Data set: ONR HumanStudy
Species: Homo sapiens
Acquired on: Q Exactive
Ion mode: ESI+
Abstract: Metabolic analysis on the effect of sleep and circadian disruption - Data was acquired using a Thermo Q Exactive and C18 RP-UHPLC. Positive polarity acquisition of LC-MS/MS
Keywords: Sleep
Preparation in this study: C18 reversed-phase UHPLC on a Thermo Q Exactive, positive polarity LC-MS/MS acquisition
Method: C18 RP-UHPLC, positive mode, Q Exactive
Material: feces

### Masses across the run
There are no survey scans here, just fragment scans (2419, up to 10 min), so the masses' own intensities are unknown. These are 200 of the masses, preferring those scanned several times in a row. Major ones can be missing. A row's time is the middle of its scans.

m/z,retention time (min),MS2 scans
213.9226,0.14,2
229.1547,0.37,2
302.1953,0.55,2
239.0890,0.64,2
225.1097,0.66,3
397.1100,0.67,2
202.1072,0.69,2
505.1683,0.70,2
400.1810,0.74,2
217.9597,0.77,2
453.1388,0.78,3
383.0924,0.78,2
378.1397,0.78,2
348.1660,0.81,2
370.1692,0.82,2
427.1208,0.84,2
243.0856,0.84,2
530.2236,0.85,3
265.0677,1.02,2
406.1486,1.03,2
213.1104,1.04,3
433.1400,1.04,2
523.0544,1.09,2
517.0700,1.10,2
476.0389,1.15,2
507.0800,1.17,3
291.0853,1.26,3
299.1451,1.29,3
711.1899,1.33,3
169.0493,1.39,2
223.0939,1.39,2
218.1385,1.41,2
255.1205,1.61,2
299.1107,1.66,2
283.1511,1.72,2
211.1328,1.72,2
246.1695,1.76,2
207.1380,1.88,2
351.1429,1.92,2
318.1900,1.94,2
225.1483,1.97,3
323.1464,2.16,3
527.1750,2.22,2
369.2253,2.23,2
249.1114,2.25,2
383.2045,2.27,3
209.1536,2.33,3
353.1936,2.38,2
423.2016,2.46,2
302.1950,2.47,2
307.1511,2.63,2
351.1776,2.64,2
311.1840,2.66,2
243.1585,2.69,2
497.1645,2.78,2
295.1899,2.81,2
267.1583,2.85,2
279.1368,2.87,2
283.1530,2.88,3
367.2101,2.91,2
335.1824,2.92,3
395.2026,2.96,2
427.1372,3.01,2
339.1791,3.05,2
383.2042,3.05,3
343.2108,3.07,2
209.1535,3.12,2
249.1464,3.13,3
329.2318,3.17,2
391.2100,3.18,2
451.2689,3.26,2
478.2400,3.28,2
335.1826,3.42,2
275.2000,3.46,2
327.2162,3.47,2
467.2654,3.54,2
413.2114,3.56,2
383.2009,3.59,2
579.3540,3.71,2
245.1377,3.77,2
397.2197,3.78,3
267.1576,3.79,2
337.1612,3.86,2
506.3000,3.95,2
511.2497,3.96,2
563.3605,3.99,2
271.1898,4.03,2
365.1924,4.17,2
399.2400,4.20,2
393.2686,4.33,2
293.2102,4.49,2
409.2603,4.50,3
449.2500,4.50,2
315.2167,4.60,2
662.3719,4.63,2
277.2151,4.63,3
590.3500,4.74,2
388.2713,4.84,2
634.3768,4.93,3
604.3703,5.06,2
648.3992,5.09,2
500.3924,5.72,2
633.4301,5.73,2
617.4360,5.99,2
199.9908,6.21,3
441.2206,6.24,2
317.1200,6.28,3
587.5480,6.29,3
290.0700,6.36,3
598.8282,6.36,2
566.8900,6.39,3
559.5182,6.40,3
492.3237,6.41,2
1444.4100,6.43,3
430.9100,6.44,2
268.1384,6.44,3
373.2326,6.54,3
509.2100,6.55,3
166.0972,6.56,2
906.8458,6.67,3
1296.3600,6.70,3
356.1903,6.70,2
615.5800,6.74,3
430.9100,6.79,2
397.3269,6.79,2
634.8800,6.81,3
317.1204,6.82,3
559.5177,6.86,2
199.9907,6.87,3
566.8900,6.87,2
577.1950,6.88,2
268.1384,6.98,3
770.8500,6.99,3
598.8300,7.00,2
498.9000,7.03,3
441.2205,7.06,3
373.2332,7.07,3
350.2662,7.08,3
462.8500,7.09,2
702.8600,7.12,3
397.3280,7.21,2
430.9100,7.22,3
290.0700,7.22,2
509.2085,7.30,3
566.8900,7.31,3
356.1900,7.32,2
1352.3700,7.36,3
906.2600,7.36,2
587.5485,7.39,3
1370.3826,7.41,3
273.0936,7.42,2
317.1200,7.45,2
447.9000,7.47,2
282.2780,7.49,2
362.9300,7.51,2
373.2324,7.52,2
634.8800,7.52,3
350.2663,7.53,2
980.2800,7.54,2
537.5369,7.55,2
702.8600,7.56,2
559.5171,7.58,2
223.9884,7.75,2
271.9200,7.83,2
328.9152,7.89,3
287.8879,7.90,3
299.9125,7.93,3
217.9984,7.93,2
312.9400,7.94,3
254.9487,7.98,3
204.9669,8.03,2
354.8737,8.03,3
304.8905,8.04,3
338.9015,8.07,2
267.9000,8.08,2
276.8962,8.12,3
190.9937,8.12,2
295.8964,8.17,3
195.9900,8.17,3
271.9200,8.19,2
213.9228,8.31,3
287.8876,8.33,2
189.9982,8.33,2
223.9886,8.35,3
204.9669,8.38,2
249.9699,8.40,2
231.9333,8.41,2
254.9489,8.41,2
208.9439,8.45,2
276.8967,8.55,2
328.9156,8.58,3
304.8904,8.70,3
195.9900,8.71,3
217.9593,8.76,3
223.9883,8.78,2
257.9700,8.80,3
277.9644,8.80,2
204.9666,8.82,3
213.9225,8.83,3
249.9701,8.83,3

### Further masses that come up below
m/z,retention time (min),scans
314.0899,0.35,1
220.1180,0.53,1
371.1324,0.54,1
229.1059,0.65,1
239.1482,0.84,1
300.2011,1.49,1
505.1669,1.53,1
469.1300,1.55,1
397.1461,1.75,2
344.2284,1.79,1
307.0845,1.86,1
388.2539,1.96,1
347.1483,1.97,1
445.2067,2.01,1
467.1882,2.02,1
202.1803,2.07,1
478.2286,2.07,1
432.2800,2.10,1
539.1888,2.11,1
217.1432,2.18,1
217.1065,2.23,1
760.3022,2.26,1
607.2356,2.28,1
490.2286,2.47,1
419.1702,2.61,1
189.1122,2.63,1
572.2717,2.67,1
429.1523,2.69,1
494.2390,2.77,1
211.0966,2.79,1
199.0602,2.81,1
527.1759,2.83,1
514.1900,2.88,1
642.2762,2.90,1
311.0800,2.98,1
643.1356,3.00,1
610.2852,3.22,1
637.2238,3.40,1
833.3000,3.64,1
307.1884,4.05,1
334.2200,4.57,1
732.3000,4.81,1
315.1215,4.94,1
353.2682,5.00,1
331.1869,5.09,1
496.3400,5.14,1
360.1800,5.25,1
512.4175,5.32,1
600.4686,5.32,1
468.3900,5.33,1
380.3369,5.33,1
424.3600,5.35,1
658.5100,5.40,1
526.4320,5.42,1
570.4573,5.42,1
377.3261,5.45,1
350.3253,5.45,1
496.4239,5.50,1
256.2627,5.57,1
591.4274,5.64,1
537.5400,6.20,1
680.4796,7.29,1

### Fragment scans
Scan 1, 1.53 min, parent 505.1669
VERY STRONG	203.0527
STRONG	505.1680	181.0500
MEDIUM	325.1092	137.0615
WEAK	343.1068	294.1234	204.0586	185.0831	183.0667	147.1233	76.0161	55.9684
[M+Na]+ of C23H30O11; a weak lead is Hovetrichoside A, COc1cc(C(CO)C(OC2OC(CO)C(O)C(O)C2O)c2ccc(O)c(OC)c2)ccc1O or something close to it. Likely class: Stilbenes.
Peak assignments: 181.0500 C9H9O4+ | 203.0527 C6H12NaO6+ | 325.1092 C10H22NaO10+ | 505.1680 C23H30NaO11+ precursor

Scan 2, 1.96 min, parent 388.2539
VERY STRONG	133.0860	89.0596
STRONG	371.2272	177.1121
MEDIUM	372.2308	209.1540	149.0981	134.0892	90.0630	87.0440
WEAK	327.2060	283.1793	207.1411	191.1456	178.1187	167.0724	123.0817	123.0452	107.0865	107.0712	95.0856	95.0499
Likely Octaethylene glycol, OCCOCCOCCOCCOCCOCCOCCOCCO (C16H34O9, [M+NH4]+).
Possible structures for C16H34O9 [M+NH4]+ (probability): Octaethylene glycol, OCCOCCOCCOCCOCCOCCOCCOCCO, p=0.88 | something else, p=0.12
Peak assignments: 87.0440 C4H7O2+ | 89.0596 C4H9O2+ (*CCOCCO) | 133.0860 C6H13O3+ (*CCOCCOCCO) | 177.1121 C8H17O4+ (*CCOCCOCCOCCO) | 209.1540 C13H21O2+ | 371.2272 C16H35O9+ (loss of NH3)

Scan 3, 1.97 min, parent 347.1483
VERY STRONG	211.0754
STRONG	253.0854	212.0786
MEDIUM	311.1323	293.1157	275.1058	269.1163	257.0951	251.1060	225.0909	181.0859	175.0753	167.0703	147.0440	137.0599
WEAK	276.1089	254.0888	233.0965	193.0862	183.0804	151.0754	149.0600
[M+H]+ of C19H22O6; a weak lead is Oc1ccc2cc1-c1cc(ccc1O)CC(O)C(O)CC(O)C(O)C2 or something close to it.
Possible structures for C19H22O6 [M+H]+ (probability): Oc1ccc2cc1-c1cc(ccc1O)CC(O)C(O)CC(O)C(O)C2, p=0.35 | Oc1ccc2cc1-c1cc(ccc1O)CC(O)C(O)C(O)CC(O)C2, p=0.11 | something else, p=0.54
Peak assignments: 137.0599 C8H9O2+ | 147.0440 C9H7O2+ | 167.0703 C9H11O3+ | 175.0753 C11H11O2+ | 181.0859 C10H13O3+ | 211.0754 C14H11O2+ | 225.0909 C15H13O2+ | 251.1060 C17H15O2+ | 253.0854 C16H13O3+ | 257.0951 C19H13O+ | 269.1163 C17H17O3+ (loss of C2H6O3) | 275.1058 C19H15O2+ | 293.1157 C19H17O3+ (loss of 3 H2O)

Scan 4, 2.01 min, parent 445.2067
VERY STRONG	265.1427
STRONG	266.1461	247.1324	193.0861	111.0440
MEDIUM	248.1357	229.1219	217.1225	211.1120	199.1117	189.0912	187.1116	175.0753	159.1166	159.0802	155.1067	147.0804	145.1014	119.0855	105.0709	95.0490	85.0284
C21H32O10, [M+H]+, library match (level 2). SMILES CC(C=CC1(O)C2(C)COC1(C)CC(OC1OC(CO)C(O)C(O)C1O)C2)=CC(=O)O A positional isomer or stereoisomer could give the same spectrum.
Peak assignments: 85.0284 C4H5O2+ | 95.0490 C6H7O+ | 105.0709 C8H9+ | 111.0440 C6H7O2+ | 119.0855 C9H11+ | 145.1014 C11H13+ | 147.0804 C10H11O+ | 159.0802 C11H11O+ | 159.1166 C12H15+ | 175.0753 C11H11O2+ | 187.1116 C13H15O+ | 189.0912 C12H13O2+ | 193.0861 C11H13O3+ | 199.1117 C14H15O+ | 211.1120 C15H15O+ | 217.1225 C14H17O2+ | 229.1219 C15H17O2+ | 247.1324 C15H19O3+ | 265.1427 C15H21O4+

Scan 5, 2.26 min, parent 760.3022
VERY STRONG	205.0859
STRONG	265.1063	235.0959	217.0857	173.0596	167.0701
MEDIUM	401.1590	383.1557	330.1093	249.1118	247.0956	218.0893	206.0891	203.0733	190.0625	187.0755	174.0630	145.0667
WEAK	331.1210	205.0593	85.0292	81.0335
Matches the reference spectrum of Eleutheroside E. Formula C34H46O18, ion [M+NH4]+, structure COc1cc(C2OCC3C(c4cc(OC)c(OC5OC(CO)C(O)C(O)C5O)c(OC)c4)OCC23)cc(OC)c1OC1OC(CO)C(O)C(O)C1O. Regioisomers cannot be ruled out by MS2. Class: Lignans, neolignans and related compounds > Lignan glycosides.
Peak assignments: 81.0335 C5H5O+ | 85.0292 C4H5O2+ | 167.0701 C9H11O3+ | 173.0596 C11H9O2+ | 187.0755 C12H11O2+ | 205.0859 C12H13O3+ | 217.0857 C13H13O3+ | 235.0959 C13H15O4+ | 247.0956 C14H15O4+ | 265.1063 C14H17O5+ | 383.1557 C15H27O11+ | 401.1590 C22H25O7+

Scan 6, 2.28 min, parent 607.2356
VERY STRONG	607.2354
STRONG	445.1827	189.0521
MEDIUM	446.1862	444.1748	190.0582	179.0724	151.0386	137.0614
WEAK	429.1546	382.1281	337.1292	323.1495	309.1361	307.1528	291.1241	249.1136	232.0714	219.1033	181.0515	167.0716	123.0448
[M+Na]+ of C28H40O13; a weak lead is COc1cc(CC(CO)C(CO)Cc2cc(OC)c(OC3OC(CO)C(O)C(O)C3O)c(OC)c2)cc(OC)c1O or something close to it.
Possible structures for C28H40O13 [M+Na]+ (probability): COc1cc(CC(CO)C(CO)Cc2cc(OC)c(OC3OC(CO)C(O)C(O)C3O)c(OC)c2)cc(OC)c1O, p=0.24 | COc1cc(CC(CO)C(COC2OC(CO)C(O)C(O)C2O)Cc2cc(OC)c(O)c(OC)c2)cc(OC)c1O, p=0.08 | COCC(Cc1cc(OC)c(O)c(OC)c1)C(COC1OC(CO)C(O)C(O)C1O)Cc1cc(O)c(O)c(OC)c1, p=0.07 | something else, p=0.61
Peak assignments: 123.0448 C7H7O2+ | 151.0386 C8H7O3+ | 189.0521 C9H10NaO3+ | 291.1241 C16H19O5+ | 323.1495 C17H23O6+ | 444.1748 C22H29NaO8+• | 445.1827 C22H30NaO8+ | 607.2354 C28H40NaO13+ precursor

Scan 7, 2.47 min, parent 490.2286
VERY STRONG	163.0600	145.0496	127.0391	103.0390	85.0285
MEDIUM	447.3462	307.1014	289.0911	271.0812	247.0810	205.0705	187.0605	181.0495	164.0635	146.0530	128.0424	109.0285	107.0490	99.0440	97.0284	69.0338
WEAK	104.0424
[M+NH4]+ of C22H32O11; a weak lead is CC(CCc1ccc(O)cc1)OC1OC(COC(=O)CC(C)(O)CC(=O)O)C(O)C(O)C1O or something close to it.
Possible structures for C22H32O11 [M+NH4]+ (probability): CC(CCc1ccc(O)cc1)OC1OC(COC(=O)CC(C)(O)CC(=O)O)C(O)C(O)C1O, p=0.24 | something else, p=0.76
Peak assignments: 69.0338 C4H5O+ | 85.0285 C4H5O2+ | 97.0284 C5H5O2+ | 99.0440 C5H7O2+ | 103.0390 C4H7O3+ | 107.0490 C7H7O+ | 109.0285 C6H5O2+ | 127.0391 C6H7O3+ | 145.0496 C6H9O4+ | 163.0600 C6H11O5+ | 181.0495 C9H9O4+ | 187.0605 C8H11O5+ | 205.0705 C8H13O6+ | 247.0810 C10H15O7+ | 271.0812 C12H15O7+ | 289.0911 C12H17O8+ | 307.1014 C12H19O9+

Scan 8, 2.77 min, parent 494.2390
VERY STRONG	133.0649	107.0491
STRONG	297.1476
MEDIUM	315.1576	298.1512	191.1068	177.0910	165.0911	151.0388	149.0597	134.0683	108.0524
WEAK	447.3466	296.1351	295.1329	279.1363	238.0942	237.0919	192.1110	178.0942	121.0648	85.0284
Putatively 1,7-bis(4-hydroxyphenyl)-5-[(2R,3R,4S,5S,6R)-3,4,5-trihydroxy-6-(hydroxymethyl)oxan-2-yl]oxyheptan-3-one (C25H32O9, [M+NH4]+): O=C(CCc1ccc(O)cc1)CC(CCc1ccc(O)cc1)OC1OC(CO)C(O)C(O)C1O A positional isomer or stereoisomer could give the same spectrum.
Peak assignments: 85.0284 C4H5O2+ | 107.0491 C7H7O+ | 121.0648 C8H9O+ | 133.0649 C9H9O+ | 149.0597 C9H9O2+ | 165.0911 C10H13O2+ | 177.0910 C11H13O2+ | 191.1068 C12H15O2+ | 297.1476 C19H21O3+ | 315.1576 C19H23O4+

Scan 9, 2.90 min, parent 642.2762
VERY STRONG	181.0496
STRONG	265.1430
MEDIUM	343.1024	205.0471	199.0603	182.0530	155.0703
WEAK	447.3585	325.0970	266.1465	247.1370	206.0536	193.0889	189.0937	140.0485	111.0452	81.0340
[M+NH4]+ of C30H40O14; a weak lead is COc1cc(C(=O)OCC2OC(OC3CC4(C)COC(C)(C3)C4(O)C=CC(C)=CC(=O)O)C(O)C(O)C2O)cc(OC)c1O or something close to it.
Peak assignments: 155.0703 C8H11O3+ | 181.0496 C9H9O4+ | 199.0603 C9H11O5+ | 265.1430 C15H21O4+ | 343.1024 C15H19O9+

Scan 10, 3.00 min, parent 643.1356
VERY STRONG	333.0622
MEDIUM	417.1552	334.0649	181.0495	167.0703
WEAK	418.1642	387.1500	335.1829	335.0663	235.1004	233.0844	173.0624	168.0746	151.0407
Likely Sulfadimethoxine, COc1cc(NS(=O)(=O)c2ccc(N)cc2)nc(OC)n1 (C12H14N4O4S, [2M+Na]+). Likely class: Benzene and substituted derivatives. This ion alone may not settle the call.

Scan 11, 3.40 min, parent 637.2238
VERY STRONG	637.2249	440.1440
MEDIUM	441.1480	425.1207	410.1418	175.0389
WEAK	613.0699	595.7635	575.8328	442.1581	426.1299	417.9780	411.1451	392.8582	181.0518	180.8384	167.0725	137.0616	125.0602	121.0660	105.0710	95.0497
[M+Na]+ of C32H38O12; a weak lead is COc1ccc(C(O)C(CO)Oc2c(OC)cc(C3OCC4C(c5cc(OC)c(O)c(OC)c5)OCC34)cc2OC)cc1O or something close to it.
Peak assignments: 175.0389 C10H7O3+ | 637.2249 C32H38NaO12+ precursor

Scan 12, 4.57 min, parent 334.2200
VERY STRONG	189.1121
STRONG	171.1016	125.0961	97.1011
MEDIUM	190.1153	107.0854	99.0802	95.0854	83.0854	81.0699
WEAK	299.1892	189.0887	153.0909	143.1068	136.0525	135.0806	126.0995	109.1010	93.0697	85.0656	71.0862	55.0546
[M+NH4]+ of C16H28O6; a weak lead is 9-(hexanoyloxymethoxy)-9-oxononanoic acid, CCCCCC(=O)OCOC(=O)CCCCCCCC(=O)O or something close to it.
Possible structures for C16H28O6 [M+NH4]+ (probability): 9-(hexanoyloxymethoxy)-9-oxononanoic acid, CCCCCC(=O)OCOC(=O)CCCCCCCC(=O)O, p=0.29 | something else, p=0.71
Peak assignments: 81.0699 C6H9+ | 83.0854 C6H11+ | 95.0854 C7H11+ | 97.1011 C7H13+ | 99.0802 C6H11O+ | 107.0854 C8H11+ | 171.1016 C9H15O3+ | 189.1121 C9H17O4+

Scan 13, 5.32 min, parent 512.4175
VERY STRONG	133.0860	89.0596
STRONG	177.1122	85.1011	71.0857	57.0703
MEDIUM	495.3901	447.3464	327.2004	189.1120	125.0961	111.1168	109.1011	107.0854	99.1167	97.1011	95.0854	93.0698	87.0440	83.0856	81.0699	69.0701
[M+NH4]+ of C26H54O8; a weak lead is Dodecylheptaglycol, CCCCCCCCCCCCOCCOCCOCCOCCOCCOCCOCCO or something close to it. Likely class: Organooxygen compounds.
Peak assignments: 57.0703 C4H9+ | 69.0701 C5H9+ | 71.0857 C5H11+ | 81.0699 C6H9+ | 83.0856 C6H11+ | 85.1011 C6H13+ | 87.0440 C4H7O2+ | 89.0596 C4H9O2+ | 93.0698 C7H9+ | 95.0854 C7H11+ | 97.1011 C7H13+ | 99.1167 C7H15+ | 107.0854 C8H11+ | 109.1011 C8H13+ | 111.1168 C8H15+ | 133.0860 C6H13O3+ | 177.1122 C8H17O4+ | 189.1120 C9H17O4+ | 327.2004 C14H31O8+ | 495.3901 C26H55O8+ (loss of NH3)

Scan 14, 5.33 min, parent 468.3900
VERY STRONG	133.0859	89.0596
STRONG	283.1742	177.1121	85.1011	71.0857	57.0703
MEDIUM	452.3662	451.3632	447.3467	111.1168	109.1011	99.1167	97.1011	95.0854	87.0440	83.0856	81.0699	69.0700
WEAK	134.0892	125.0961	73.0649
[M+NH4]+ of C24H50O7; a weak lead is Hexaethylene glycol monododecyl ether, CCCCCCCCCCCCOCCOCCOCCOCCOCCOCCO or something close to it. Likely class: Organooxygen compounds.
Peak assignments: 57.0703 C4H9+ | 69.0700 C5H9+ | 71.0857 C5H11+ | 81.0699 C6H9+ | 83.0856 C6H11+ | 85.1011 C6H13+ | 87.0440 C4H7O2+ | 95.0854 C7H11+ | 97.1011 C7H13+ | 99.1167 C7H15+ | 109.1011 C8H13+ | 111.1168 C8H15+ | 283.1742 C12H27O7+ | 451.3632 C24H51O7+ (loss of NH3)

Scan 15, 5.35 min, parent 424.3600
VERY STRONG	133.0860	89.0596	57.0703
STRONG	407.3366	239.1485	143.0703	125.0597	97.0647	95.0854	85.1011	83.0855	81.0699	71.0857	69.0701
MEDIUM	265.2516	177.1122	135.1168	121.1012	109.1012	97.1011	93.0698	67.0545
[M+NH4]+ of C22H46O6; a weak lead is Laureth-5, CCCCCCCCCCCCOCCOCCOCCOCCOCCO or something close to it. Likely class: Organooxygen compounds.
Peak assignments: 57.0703 C4H9+ | 67.0545 C5H7+ | 69.0701 C5H9+ | 71.0857 C5H11+ | 81.0699 C6H9+ | 83.0855 C6H11+ | 85.1011 C6H13+ | 93.0698 C7H9+ | 95.0854 C7H11+ | 97.0647 C6H9O+ | 97.1011 C7H13+ | 109.1012 C8H13+ | 125.0597 C7H9O2+ | 135.1168 C10H15+ | 143.0703 C7H11O3+ | 239.1485 C10H23O6+ | 407.3366 C22H47O6+ (loss of NH3)

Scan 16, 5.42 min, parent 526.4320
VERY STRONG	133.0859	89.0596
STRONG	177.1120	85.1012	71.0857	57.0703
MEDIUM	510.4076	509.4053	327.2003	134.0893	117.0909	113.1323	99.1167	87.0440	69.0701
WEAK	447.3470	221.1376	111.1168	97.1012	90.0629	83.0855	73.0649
[M+NH4]+ of C27H56O8; a weak lead is CCCCCCCCCCCCCOCCOCCOCCOCCOCCOCCOCCO or something close to it. Likely class: Organooxygen compounds.
Peak assignments: 57.0703 C4H9+ | 69.0701 C5H9+ | 71.0857 C5H11+ | 85.1012 C6H13+ | 87.0440 C4H7O2+ | 99.1167 C7H15+ | 113.1323 C8H17+ | 117.0909 C6H13O2+ | 327.2003 C14H31O8+ | 509.4053 C27H57O8+ (loss of NH3)

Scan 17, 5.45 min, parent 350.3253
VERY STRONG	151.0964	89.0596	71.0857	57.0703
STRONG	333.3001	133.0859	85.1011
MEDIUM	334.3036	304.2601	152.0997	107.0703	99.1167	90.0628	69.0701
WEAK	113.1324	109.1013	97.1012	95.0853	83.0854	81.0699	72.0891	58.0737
[M+NH4]+ of C19H40O4; a weak lead is 2-[2-(2-tridecoxyethoxy)ethoxy]ethanol, CCCCCCCCCCCCCOCCOCCOCCO or something close to it. Likely class: Organooxygen compounds.
Peak assignments: 57.0703 C4H9+ | 69.0701 C5H9+ | 71.0857 C5H11+ | 85.1011 C6H13+ | 99.1167 C7H15+ | 107.0703 C4H11O3+ | 151.0964 C6H15O4+ | 333.3001 C19H41O4+ (loss of NH3)

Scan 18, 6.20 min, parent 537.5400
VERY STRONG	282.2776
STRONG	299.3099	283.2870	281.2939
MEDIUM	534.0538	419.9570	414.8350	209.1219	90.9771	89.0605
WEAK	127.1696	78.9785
[M+H]+ of C34H68N2O2; a weak lead is N-[2-(hexadecanoylamino)ethyl]hexadecanamide, CCCCCCCCCCCCCCCC(=O)NCCNC(=O)CCCCCCCCCCCCCCC or something close to it. Likely class: Fatty Acyls.
Possible structures for C34H68N2O2 [M+H]+ (probability): N-[2-(hexadecanoylamino)ethyl]hexadecanamide, CCCCCCCCCCCCCCCC(=O)NCCNC(=O)CCCCCCCCCCCCCCC, p=0.41 | something else, p=0.59
Peak assignments: 281.2939 C18H37N2+ | 282.2776 C18H36NO+

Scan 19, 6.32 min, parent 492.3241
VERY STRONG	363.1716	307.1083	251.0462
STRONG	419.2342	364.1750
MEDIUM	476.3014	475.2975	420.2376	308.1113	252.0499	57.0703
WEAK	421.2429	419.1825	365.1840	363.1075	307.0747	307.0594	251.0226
[M+NH4]+ of C28H43O4P; best candidate, uncertain: bis(2,4-ditert-butylphenyl) hydrogen phosphate, CC(C)(C)c1ccc(OP(=O)(O)Oc2ccc(C(C)(C)C)cc2C(C)(C)C)c(C(C)(C)C)c1. Likely class: Organic phosphoric acids and derivatives.
Possible structures for C28H43O4P [M+NH4]+ (probability): bis(2,4-ditert-butylphenyl) hydrogen phosphate, CC(C)(C)c1ccc(OP(=O)(O)Oc2ccc(C(C)(C)C)cc2C(C)(C)C)c(C(C)(C)C)c1, p=0.64 | bis(2,6-ditert-butylphenyl) hydrogen phosphate, CC(C)(C)c1cccc(C(C)(C)C)c1OP(=O)(O)Oc1c(C(C)(C)C)cccc1C(C)(C)C, p=0.04 | bis(3,5-ditert-butylphenyl) hydrogen phosphate, CC(C)(C)c1cc(OP(=O)(O)Oc2cc(C(C)(C)C)cc(C(C)(C)C)c2)cc(C(C)(C)C)c1, p=0.03 | something else, p=0.29
Peak assignments: 57.0703 C4H9+ | 251.0462 C12H12O4P+ | 307.1083 C16H20O4P+ | 363.1716 C20H28O4P+ | 419.2342 C24H36O4P+ (loss of C4H11N) | 475.2975 C28H44O4P+ (loss of NH3)

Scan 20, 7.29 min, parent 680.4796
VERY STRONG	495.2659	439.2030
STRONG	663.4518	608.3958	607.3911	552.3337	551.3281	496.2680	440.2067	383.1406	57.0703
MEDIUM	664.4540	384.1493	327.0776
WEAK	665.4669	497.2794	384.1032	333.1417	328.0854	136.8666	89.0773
Likely Tris(2,4-di-tert-butylphenyl)phosphate, CC(C)(C)c1ccc(OP(=O)(Oc2ccc(C(C)(C)C)cc2C(C)(C)C)Oc2ccc(C(C)(C)C)cc2C(C)(C)C)c(C(C)(C)C)c1 (C42H63O4P, [M+NH4]+). Likely class: Organic phosphoric acids and derivatives.
Possible structures for C42H63O4P [M+NH4]+ (probability): Tris(2,4-di-tert-butylphenyl)phosphate, CC(C)(C)c1ccc(OP(=O)(Oc2ccc(C(C)(C)C)cc2C(C)(C)C)Oc2ccc(C(C)(C)C)cc2C(C)(C)C)c(C(C)(C)C)c1, p=0.86 | something else, p=0.14
Peak assignments: 57.0703 C4H9+ (*C(C)(C)C) | 327.0776 C18H16O4P+ | 383.1406 C22H24O4P+ | 439.2030 C26H32O4P+ | 495.2659 C30H40O4P+ | 551.3281 C34H48O4P+ | 607.3911 C38H56O4P+ (loss of C4H11N) | 608.3958 C38H57O4P+• | 663.4518 C42H64O4P+ (loss of NH3)

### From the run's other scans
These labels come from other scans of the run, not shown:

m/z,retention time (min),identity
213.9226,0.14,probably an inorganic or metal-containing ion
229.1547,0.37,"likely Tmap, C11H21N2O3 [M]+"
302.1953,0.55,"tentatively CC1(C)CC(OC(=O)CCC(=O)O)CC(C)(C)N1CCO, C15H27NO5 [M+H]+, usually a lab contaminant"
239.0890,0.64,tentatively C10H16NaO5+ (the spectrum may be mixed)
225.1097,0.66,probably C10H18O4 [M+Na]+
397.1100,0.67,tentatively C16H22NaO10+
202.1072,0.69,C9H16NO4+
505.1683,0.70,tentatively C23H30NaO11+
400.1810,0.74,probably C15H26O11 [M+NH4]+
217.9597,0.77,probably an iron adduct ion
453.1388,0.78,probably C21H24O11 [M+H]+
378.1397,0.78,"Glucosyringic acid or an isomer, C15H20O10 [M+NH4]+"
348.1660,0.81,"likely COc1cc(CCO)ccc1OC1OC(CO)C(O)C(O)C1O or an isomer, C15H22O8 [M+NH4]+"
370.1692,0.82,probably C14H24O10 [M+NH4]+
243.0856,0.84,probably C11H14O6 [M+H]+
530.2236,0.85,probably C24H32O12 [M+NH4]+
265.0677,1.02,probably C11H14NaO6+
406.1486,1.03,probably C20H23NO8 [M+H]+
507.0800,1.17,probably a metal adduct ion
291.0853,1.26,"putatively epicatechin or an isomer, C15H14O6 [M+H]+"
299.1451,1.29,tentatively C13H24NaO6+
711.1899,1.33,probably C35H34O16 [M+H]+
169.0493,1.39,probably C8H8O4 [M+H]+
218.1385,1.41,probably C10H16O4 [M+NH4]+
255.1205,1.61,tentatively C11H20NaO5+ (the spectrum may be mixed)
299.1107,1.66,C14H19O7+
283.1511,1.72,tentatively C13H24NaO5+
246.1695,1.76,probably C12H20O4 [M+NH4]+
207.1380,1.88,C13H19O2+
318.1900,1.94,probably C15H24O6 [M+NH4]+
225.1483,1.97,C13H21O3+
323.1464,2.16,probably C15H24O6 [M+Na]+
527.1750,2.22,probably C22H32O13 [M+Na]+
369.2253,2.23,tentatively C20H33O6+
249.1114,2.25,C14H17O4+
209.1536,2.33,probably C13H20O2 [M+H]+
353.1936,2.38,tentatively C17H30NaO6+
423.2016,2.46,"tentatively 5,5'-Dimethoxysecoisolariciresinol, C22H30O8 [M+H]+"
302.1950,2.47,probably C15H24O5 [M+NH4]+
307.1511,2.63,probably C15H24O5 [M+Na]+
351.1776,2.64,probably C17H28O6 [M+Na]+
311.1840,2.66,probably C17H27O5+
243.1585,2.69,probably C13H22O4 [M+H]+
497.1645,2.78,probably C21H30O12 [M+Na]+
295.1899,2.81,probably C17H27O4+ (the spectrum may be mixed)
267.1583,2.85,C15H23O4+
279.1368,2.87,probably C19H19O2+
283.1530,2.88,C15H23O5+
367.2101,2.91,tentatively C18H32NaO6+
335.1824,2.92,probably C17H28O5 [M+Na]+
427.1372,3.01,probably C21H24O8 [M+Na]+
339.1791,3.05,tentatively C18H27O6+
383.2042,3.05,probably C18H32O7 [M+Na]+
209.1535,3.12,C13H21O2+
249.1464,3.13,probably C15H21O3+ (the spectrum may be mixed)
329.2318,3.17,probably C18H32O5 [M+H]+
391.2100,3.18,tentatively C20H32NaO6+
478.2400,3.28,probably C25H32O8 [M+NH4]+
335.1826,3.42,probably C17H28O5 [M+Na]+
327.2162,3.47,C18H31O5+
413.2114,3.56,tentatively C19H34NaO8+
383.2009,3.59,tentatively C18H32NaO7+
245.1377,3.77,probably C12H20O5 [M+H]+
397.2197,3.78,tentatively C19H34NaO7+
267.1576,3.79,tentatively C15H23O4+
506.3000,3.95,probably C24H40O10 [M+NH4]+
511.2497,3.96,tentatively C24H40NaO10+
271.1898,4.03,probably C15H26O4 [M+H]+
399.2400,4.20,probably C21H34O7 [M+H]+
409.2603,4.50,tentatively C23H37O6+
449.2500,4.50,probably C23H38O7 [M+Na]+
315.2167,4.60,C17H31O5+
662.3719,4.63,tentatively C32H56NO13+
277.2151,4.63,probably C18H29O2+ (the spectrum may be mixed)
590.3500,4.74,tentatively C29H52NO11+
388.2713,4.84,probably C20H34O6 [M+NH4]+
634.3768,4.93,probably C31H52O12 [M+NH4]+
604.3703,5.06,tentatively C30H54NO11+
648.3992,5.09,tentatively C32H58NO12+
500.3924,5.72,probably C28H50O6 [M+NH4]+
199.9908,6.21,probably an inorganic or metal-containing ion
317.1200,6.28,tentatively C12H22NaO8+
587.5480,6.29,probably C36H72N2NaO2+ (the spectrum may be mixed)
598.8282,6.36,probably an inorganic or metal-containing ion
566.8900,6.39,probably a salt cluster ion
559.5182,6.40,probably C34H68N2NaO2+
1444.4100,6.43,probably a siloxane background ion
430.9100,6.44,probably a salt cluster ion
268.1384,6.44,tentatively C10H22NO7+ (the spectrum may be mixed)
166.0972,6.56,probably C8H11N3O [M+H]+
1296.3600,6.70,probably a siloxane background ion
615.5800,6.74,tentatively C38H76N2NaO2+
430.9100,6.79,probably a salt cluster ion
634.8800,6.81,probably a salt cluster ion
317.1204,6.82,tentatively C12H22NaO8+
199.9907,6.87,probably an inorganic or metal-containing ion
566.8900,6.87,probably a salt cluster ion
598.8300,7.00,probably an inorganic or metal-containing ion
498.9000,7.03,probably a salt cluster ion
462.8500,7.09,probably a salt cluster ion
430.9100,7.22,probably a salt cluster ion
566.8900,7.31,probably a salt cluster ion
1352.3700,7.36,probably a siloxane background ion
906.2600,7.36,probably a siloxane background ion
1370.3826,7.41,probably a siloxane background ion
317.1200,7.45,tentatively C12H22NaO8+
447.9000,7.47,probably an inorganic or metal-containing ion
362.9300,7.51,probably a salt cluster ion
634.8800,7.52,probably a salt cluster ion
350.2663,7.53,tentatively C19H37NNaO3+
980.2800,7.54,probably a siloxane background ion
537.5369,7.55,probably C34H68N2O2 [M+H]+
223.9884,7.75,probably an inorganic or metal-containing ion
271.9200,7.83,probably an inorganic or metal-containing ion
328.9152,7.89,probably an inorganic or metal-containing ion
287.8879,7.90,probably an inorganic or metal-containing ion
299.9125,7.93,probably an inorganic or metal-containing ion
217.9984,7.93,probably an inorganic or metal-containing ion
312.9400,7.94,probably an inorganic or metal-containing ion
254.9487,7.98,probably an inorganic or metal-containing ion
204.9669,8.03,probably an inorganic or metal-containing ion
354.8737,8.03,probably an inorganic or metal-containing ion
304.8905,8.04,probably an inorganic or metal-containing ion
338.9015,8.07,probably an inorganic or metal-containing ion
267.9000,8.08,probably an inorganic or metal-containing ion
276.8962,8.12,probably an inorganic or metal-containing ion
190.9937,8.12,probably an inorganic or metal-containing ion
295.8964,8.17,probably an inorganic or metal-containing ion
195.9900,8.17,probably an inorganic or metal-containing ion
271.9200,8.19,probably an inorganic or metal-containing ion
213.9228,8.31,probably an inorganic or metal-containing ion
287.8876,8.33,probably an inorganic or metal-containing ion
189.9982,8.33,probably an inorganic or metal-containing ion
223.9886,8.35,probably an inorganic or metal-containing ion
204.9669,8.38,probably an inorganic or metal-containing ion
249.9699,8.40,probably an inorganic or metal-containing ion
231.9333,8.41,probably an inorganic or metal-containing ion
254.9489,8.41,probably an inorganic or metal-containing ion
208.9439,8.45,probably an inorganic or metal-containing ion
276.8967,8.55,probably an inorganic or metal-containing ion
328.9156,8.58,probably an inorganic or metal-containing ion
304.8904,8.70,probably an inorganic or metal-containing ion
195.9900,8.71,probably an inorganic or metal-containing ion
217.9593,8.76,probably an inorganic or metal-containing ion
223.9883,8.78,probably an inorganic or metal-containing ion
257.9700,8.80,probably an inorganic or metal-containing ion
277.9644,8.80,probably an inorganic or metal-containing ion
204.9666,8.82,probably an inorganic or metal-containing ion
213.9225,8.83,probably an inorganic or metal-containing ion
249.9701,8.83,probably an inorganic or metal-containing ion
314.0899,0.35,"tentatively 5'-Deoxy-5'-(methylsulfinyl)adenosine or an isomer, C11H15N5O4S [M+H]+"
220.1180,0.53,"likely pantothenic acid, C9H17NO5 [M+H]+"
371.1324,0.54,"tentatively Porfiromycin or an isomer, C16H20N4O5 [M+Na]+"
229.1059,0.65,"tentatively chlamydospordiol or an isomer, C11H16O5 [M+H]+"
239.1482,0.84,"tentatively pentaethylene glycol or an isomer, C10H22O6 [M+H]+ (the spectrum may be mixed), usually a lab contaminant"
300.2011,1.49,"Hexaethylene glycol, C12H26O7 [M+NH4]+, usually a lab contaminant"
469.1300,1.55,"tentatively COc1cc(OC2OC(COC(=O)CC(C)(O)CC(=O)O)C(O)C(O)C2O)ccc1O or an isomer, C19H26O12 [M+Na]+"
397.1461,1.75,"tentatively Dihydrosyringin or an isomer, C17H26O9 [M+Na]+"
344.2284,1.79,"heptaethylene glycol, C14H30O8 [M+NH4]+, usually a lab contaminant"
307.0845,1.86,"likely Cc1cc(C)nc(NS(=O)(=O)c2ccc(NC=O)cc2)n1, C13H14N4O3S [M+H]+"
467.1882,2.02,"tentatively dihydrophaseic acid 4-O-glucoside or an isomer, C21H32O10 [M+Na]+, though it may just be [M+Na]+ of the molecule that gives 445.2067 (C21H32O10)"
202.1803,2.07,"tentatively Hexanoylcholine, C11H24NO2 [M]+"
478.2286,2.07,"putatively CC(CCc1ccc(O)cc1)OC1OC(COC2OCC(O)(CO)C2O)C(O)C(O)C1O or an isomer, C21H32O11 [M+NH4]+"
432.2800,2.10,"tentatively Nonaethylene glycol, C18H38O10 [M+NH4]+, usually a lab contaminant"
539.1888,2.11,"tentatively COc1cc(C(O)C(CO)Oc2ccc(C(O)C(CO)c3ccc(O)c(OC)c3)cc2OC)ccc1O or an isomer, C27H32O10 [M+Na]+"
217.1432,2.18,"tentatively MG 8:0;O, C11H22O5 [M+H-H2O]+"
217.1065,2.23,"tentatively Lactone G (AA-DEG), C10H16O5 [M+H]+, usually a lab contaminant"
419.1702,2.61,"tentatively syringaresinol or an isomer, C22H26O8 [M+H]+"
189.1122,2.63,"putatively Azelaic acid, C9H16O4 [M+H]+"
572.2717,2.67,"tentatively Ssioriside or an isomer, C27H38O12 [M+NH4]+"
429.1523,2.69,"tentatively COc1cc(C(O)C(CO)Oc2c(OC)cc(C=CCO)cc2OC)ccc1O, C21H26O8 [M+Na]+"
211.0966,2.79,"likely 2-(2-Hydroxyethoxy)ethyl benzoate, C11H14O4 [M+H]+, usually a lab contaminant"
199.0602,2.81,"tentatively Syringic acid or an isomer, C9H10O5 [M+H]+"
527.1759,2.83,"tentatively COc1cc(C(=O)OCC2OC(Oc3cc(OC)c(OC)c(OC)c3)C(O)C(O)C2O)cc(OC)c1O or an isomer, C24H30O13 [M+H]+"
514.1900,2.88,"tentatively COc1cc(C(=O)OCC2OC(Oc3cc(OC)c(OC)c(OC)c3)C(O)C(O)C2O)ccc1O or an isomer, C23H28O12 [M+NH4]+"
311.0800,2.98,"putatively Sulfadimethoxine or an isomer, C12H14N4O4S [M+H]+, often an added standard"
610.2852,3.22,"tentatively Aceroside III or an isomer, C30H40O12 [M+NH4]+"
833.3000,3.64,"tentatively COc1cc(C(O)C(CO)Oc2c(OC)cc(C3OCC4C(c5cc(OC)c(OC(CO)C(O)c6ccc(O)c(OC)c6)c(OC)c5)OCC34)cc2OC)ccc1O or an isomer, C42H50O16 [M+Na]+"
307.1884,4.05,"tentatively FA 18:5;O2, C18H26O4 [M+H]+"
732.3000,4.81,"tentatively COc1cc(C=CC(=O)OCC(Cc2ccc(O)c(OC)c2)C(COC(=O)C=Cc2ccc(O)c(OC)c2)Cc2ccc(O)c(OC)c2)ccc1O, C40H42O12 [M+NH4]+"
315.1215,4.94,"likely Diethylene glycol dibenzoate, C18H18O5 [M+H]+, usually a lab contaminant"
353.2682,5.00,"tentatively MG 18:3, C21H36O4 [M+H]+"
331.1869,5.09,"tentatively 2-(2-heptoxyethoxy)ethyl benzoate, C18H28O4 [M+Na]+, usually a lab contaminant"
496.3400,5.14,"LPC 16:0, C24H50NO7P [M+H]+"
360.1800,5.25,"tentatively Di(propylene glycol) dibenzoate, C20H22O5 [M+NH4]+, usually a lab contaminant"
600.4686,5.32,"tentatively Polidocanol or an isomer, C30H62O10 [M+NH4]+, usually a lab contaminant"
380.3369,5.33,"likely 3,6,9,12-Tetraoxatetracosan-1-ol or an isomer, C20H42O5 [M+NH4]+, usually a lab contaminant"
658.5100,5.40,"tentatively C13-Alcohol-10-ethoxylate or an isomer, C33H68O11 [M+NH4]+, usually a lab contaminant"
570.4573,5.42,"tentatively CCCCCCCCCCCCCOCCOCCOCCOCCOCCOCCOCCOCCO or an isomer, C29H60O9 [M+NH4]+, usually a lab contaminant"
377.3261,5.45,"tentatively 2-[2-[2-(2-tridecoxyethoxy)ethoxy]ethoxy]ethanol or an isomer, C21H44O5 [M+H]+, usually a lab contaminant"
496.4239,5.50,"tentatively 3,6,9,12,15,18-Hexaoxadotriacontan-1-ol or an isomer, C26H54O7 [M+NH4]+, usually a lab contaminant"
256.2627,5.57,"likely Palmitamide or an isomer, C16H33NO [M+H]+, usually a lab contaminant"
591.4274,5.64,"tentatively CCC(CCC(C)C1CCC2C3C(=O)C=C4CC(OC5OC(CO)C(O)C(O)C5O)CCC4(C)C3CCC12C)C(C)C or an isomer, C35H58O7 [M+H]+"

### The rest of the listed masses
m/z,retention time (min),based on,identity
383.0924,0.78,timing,probably [M+Na]+ of the molecule that gives 378.1397 (Glucosyringic acid or an isomer)
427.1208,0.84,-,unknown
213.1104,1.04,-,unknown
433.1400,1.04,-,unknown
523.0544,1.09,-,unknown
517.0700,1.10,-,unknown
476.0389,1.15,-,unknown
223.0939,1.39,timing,probably [M+Na]+ of the molecule that gives 218.1385 (C10H16O4)
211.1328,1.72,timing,probably [M+H-H2O]+ of the molecule that gives 246.1695 (C12H20O4)
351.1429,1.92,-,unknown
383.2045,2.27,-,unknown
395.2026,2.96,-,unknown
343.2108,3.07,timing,probably [M+H-H2O]+ of the molecule that gives 383.2042 (C18H32O7)
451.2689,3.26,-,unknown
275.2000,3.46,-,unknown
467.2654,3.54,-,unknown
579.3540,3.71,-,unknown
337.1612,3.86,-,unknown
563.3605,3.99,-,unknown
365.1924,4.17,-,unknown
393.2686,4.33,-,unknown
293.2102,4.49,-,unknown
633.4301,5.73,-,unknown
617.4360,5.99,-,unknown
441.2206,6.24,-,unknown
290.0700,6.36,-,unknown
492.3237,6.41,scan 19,"tentatively bis(2,4-ditert-butylphenyl) hydrogen phosphate, C28H43O4P [M+NH4]+, usually a lab contaminant"
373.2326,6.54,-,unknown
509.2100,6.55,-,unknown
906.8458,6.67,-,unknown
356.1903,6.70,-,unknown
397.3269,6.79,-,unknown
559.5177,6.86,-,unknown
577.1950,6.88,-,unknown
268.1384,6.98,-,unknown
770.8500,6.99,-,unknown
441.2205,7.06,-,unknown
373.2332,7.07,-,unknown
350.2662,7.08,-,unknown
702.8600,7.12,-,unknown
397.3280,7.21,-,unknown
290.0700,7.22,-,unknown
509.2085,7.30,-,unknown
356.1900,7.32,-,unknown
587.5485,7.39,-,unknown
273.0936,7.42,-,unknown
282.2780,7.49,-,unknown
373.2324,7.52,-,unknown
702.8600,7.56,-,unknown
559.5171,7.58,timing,probably [M+Na]+ of the molecule that gives 537.5369 (C34H68N2O2)
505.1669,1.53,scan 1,"tentatively Hovetrichoside A or an isomer, C23H30O11 [M+Na]+"
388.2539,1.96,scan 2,"likely Octaethylene glycol, C16H34O9 [M+NH4]+, usually a lab contaminant"
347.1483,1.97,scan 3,"tentatively Oc1ccc2cc1-c1cc(ccc1O)CC(O)C(O)CC(O)C(O)C2 or an isomer, C19H22O6 [M+H]+"
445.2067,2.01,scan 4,"putatively CC(C=CC1(O)C2(C)COC1(C)CC(OC1OC(CO)C(O)C(O)C1O)C2)=CC(=O)O or an isomer, C21H32O10 [M+H]+"
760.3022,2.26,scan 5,"putatively Eleutheroside E or an isomer, C34H46O18 [M+NH4]+"
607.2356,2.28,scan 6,"tentatively COc1cc(CC(CO)C(CO)Cc2cc(OC)c(OC3OC(CO)C(O)C(O)C3O)c(OC)c2)cc(OC)c1O or an isomer, C28H40O13 [M+Na]+"
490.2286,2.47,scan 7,"tentatively CC(CCc1ccc(O)cc1)OC1OC(COC(=O)CC(C)(O)CC(=O)O)C(O)C(O)C1O or an isomer, C22H32O11 [M+NH4]+"
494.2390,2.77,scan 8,"putatively 1,7-bis(4-hydroxyphenyl)-5-[(2R,3R,4S,5S,6R)-3,4,5-trihydroxy-6-(hydroxymethyl)oxan-2-yl]oxyheptan-3-one or an isomer, C25H32O9 [M+NH4]+"
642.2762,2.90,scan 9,"tentatively COc1cc(C(=O)OCC2OC(OC3CC4(C)COC(C)(C3)C4(O)C=CC(C)=CC(=O)O)C(O)C(O)C2O)cc(OC)c1O or an isomer, C30H40O14 [M+NH4]+"
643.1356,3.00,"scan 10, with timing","probably [2M+Na]+ of the molecule that gives 311.0800 (putatively Sulfadimethoxine or an isomer), often an added standard"
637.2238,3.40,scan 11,"tentatively COc1ccc(C(O)C(CO)Oc2c(OC)cc(C3OCC4C(c5cc(OC)c(O)c(OC)c5)OCC34)cc2OC)cc1O or an isomer, C32H38O12 [M+Na]+"
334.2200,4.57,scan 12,"tentatively 9-(hexanoyloxymethoxy)-9-oxononanoic acid or an isomer, C16H28O6 [M+NH4]+"
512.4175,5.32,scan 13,"tentatively Dodecylheptaglycol or an isomer, C26H54O8 [M+NH4]+, usually a lab contaminant"
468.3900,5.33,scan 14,"tentatively Hexaethylene glycol monododecyl ether or an isomer, C24H50O7 [M+NH4]+, usually a lab contaminant"
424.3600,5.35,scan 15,"tentatively Laureth-5 or an isomer, C22H46O6 [M+NH4]+, usually a lab contaminant"
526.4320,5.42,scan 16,"tentatively CCCCCCCCCCCCCOCCOCCOCCOCCOCCOCCOCCO or an isomer, C27H56O8 [M+NH4]+, usually a lab contaminant"
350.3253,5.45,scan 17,"tentatively 2-[2-(2-tridecoxyethoxy)ethoxy]ethanol or an isomer, C19H40O4 [M+NH4]+, usually a lab contaminant"
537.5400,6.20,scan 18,"tentatively N-[2-(hexadecanoylamino)ethyl]hexadecanamide or an isomer, C34H68N2O2 [M+H]+, usually a lab contaminant"
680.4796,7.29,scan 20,"likely Tris(2,4-di-tert-butylphenyl)phosphate, C42H63O4P [M+NH4]+, usually a lab contaminant"

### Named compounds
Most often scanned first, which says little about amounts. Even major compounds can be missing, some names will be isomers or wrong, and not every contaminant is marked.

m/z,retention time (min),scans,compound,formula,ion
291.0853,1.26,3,putatively epicatechin or an isomer,C15H14O6,[M+H]+
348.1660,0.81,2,likely COc1cc(CCO)ccc1OC1OC(CO)C(O)C(O)C1O or an isomer,C15H22O8,[M+NH4]+
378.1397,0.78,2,Glucosyringic acid or an isomer,C15H20O10,[M+NH4]+
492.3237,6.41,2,"tentatively bis(2,4-ditert-butylphenyl) hydrogen phosphate, usually a lab contaminant",C28H43O4P,[M+NH4]+
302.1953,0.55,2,"tentatively CC1(C)CC(OC(=O)CCC(=O)O)CC(C)(C)N1CCO, usually a lab contaminant",C15H27NO5,[M+H]+
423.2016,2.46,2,"tentatively 5,5'-Dimethoxysecoisolariciresinol",C22H30O8,[M+H]+
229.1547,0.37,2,likely Tmap,C11H21N2O3,[M]+
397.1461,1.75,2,tentatively Dihydrosyringin or an isomer,C17H26O9,[M+Na]+
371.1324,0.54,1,tentatively Porfiromycin or an isomer,C16H20N4O5,[M+Na]+
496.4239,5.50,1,"tentatively 3,6,9,12,15,18-Hexaoxadotriacontan-1-ol or an isomer, usually a lab contaminant",C26H54O7,[M+NH4]+
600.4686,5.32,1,"tentatively Polidocanol or an isomer, usually a lab contaminant",C30H62O10,[M+NH4]+
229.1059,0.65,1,tentatively chlamydospordiol or an isomer,C11H16O5,[M+H]+
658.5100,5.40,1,"tentatively C13-Alcohol-10-ethoxylate or an isomer, usually a lab contaminant",C33H68O11,[M+NH4]+
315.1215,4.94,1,"likely Diethylene glycol dibenzoate, usually a lab contaminant",C18H18O5,[M+H]+
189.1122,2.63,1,putatively Azelaic acid,C9H16O4,[M+H]+
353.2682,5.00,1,tentatively MG 18:3,C21H36O4,[M+H]+
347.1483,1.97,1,tentatively Oc1ccc2cc1-c1cc(ccc1O)CC(O)C(O)CC(O)C(O)C2 or an isomer,C19H22O6,[M+H]+
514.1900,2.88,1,tentatively COc1cc(C(=O)OCC2OC(Oc3cc(OC)c(OC)c(OC)c3)C(O)C(O)C2O)ccc1O or an isomer,C23H28O12,[M+NH4]+
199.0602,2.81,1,tentatively Syringic acid or an isomer,C9H10O5,[M+H]+
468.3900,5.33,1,"tentatively Hexaethylene glycol monododecyl ether or an isomer, usually a lab contaminant",C24H50O7,[M+NH4]+
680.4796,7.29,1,"likely Tris(2,4-di-tert-butylphenyl)phosphate, usually a lab contaminant",C42H63O4P,[M+NH4]+
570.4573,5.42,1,"tentatively CCCCCCCCCCCCCOCCOCCOCCOCCOCCOCCOCCOCCO or an isomer, usually a lab contaminant",C29H60O9,[M+NH4]+
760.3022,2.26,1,putatively Eleutheroside E or an isomer,C34H46O18,[M+NH4]+
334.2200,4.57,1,tentatively 9-(hexanoyloxymethoxy)-9-oxononanoic acid or an isomer,C16H28O6,[M+NH4]+
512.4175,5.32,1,"tentatively Dodecylheptaglycol or an isomer, usually a lab contaminant",C26H54O8,[M+NH4]+
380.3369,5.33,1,"likely 3,6,9,12-Tetraoxatetracosan-1-ol or an isomer, usually a lab contaminant",C20H42O5,[M+NH4]+
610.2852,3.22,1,tentatively Aceroside III or an isomer,C30H40O12,[M+NH4]+
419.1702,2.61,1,tentatively syringaresinol or an isomer,C22H26O8,[M+H]+
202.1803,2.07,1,tentatively Hexanoylcholine,C11H24NO2,[M]+
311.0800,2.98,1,"putatively Sulfadimethoxine or an isomer, often an added standard",C12H14N4O4S,[M+H]+
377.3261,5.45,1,"tentatively 2-[2-[2-(2-tridecoxyethoxy)ethoxy]ethoxy]ethanol or an isomer, usually a lab contaminant",C21H44O5,[M+H]+
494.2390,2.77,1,"putatively 1,7-bis(4-hydroxyphenyl)-5-[(2R,3R,4S,5S,6R)-3,4,5-trihydroxy-6-(hydroxymethyl)oxan-2-yl]oxyheptan-3-one or an isomer",C25H32O9,[M+NH4]+
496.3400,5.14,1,LPC 16:0,C24H50NO7P,[M+H]+
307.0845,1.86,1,likely Cc1cc(C)nc(NS(=O)(=O)c2ccc(NC=O)cc2)n1,C13H14N4O3S,[M+H]+
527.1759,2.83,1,tentatively COc1cc(C(=O)OCC2OC(Oc3cc(OC)c(OC)c(OC)c3)C(O)C(O)C2O)cc(OC)c1O or an isomer,C24H30O13,[M+H]+
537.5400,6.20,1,"tentatively N-[2-(hexadecanoylamino)ethyl]hexadecanamide or an isomer, usually a lab contaminant",C34H68N2O2,[M+H]+
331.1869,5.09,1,"tentatively 2-(2-heptoxyethoxy)ethyl benzoate, usually a lab contaminant",C18H28O4,[M+Na]+
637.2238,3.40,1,tentatively COc1ccc(C(O)C(CO)Oc2c(OC)cc(C3OCC4C(c5cc(OC)c(O)c(OC)c5)OCC34)cc2OC)cc1O or an isomer,C32H38O12,[M+Na]+
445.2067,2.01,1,putatively CC(C=CC1(O)C2(C)COC1(C)CC(OC1OC(CO)C(O)C(O)C1O)C2)=CC(=O)O or an isomer,C21H32O10,[M+H]+
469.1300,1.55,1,tentatively COc1cc(OC2OC(COC(=O)CC(C)(O)CC(=O)O)C(O)C(O)C2O)ccc1O or an isomer,C19H26O12,[M+Na]+
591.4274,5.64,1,tentatively CCC(CCC(C)C1CCC2C3C(=O)C=C4CC(OC5OC(CO)C(O)C(O)C5O)CCC4(C)C3CCC12C)C(C)C or an isomer,C35H58O7,[M+H]+
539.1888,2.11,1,tentatively COc1cc(C(O)C(CO)Oc2ccc(C(O)C(CO)c3ccc(O)c(OC)c3)cc2OC)ccc1O or an isomer,C27H32O10,[M+Na]+
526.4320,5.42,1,"tentatively CCCCCCCCCCCCCOCCOCCOCCOCCOCCOCCOCCO or an isomer, usually a lab contaminant",C27H56O8,[M+NH4]+
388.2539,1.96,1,"likely Octaethylene glycol, usually a lab contaminant",C16H34O9,[M+NH4]+
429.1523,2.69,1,tentatively COc1cc(C(O)C(CO)Oc2c(OC)cc(C=CCO)cc2OC)ccc1O,C21H26O8,[M+Na]+
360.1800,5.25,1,"tentatively Di(propylene glycol) dibenzoate, usually a lab contaminant",C20H22O5,[M+NH4]+
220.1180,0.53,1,likely pantothenic acid,C9H17NO5,[M+H]+
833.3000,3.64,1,tentatively COc1cc(C(O)C(CO)Oc2c(OC)cc(C3OCC4C(c5cc(OC)c(OC(CO)C(O)c6ccc(O)c(OC)c6)c(OC)c5)OCC34)cc2OC)ccc1O or an isomer,C42H50O16,[M+Na]+
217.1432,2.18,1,tentatively MG 8:0;O,C11H22O5,[M+H-H2O]+
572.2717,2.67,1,tentatively Ssioriside or an isomer,C27H38O12,[M+NH4]+
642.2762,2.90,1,tentatively COc1cc(C(=O)OCC2OC(OC3CC4(C)COC(C)(C3)C4(O)C=CC(C)=CC(=O)O)C(O)C(O)C2O)cc(OC)c1O or an isomer,C30H40O14,[M+NH4]+
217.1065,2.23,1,"tentatively Lactone G (AA-DEG), usually a lab contaminant",C10H16O5,[M+H]+
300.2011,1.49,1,"Hexaethylene glycol, usually a lab contaminant",C12H26O7,[M+NH4]+
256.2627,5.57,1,"likely Palmitamide or an isomer, usually a lab contaminant",C16H33NO,[M+H]+
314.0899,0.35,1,tentatively 5'-Deoxy-5'-(methylsulfinyl)adenosine or an isomer,C11H15N5O4S,[M+H]+
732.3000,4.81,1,tentatively COc1cc(C=CC(=O)OCC(Cc2ccc(O)c(OC)c2)C(COC(=O)C=Cc2ccc(O)c(OC)c2)Cc2ccc(O)c(OC)c2)ccc1O,C40H42O12,[M+NH4]+
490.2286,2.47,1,tentatively CC(CCc1ccc(O)cc1)OC1OC(COC(=O)CC(C)(O)CC(=O)O)C(O)C(O)C1O or an isomer,C22H32O11,[M+NH4]+
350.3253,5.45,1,"tentatively 2-[2-(2-tridecoxyethoxy)ethoxy]ethanol or an isomer, usually a lab contaminant",C19H40O4,[M+NH4]+
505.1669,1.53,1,tentatively Hovetrichoside A or an isomer,C23H30O11,[M+Na]+
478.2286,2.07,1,putatively CC(CCc1ccc(O)cc1)OC1OC(COC2OCC(O)(CO)C2O)C(O)C(O)C1O or an isomer,C21H32O11,[M+NH4]+
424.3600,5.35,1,"tentatively Laureth-5 or an isomer, usually a lab contaminant",C22H46O6,[M+NH4]+
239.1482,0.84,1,"tentatively pentaethylene glycol or an isomer (the spectrum may be mixed), usually a lab contaminant",C10H22O6,[M+H]+
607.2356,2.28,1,tentatively COc1cc(CC(CO)C(CO)Cc2cc(OC)c(OC3OC(CO)C(O)C(O)C3O)c(OC)c2)cc(OC)c1O or an isomer,C28H40O13,[M+Na]+
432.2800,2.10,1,"tentatively Nonaethylene glycol, usually a lab contaminant",C18H38O10,[M+NH4]+
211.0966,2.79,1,"likely 2-(2-Hydroxyethoxy)ethyl benzoate, usually a lab contaminant",C11H14O4,[M+H]+
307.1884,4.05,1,tentatively FA 18:5;O2,C18H26O4,[M+H]+
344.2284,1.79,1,"heptaethylene glycol, usually a lab contaminant",C14H30O8,[M+NH4]+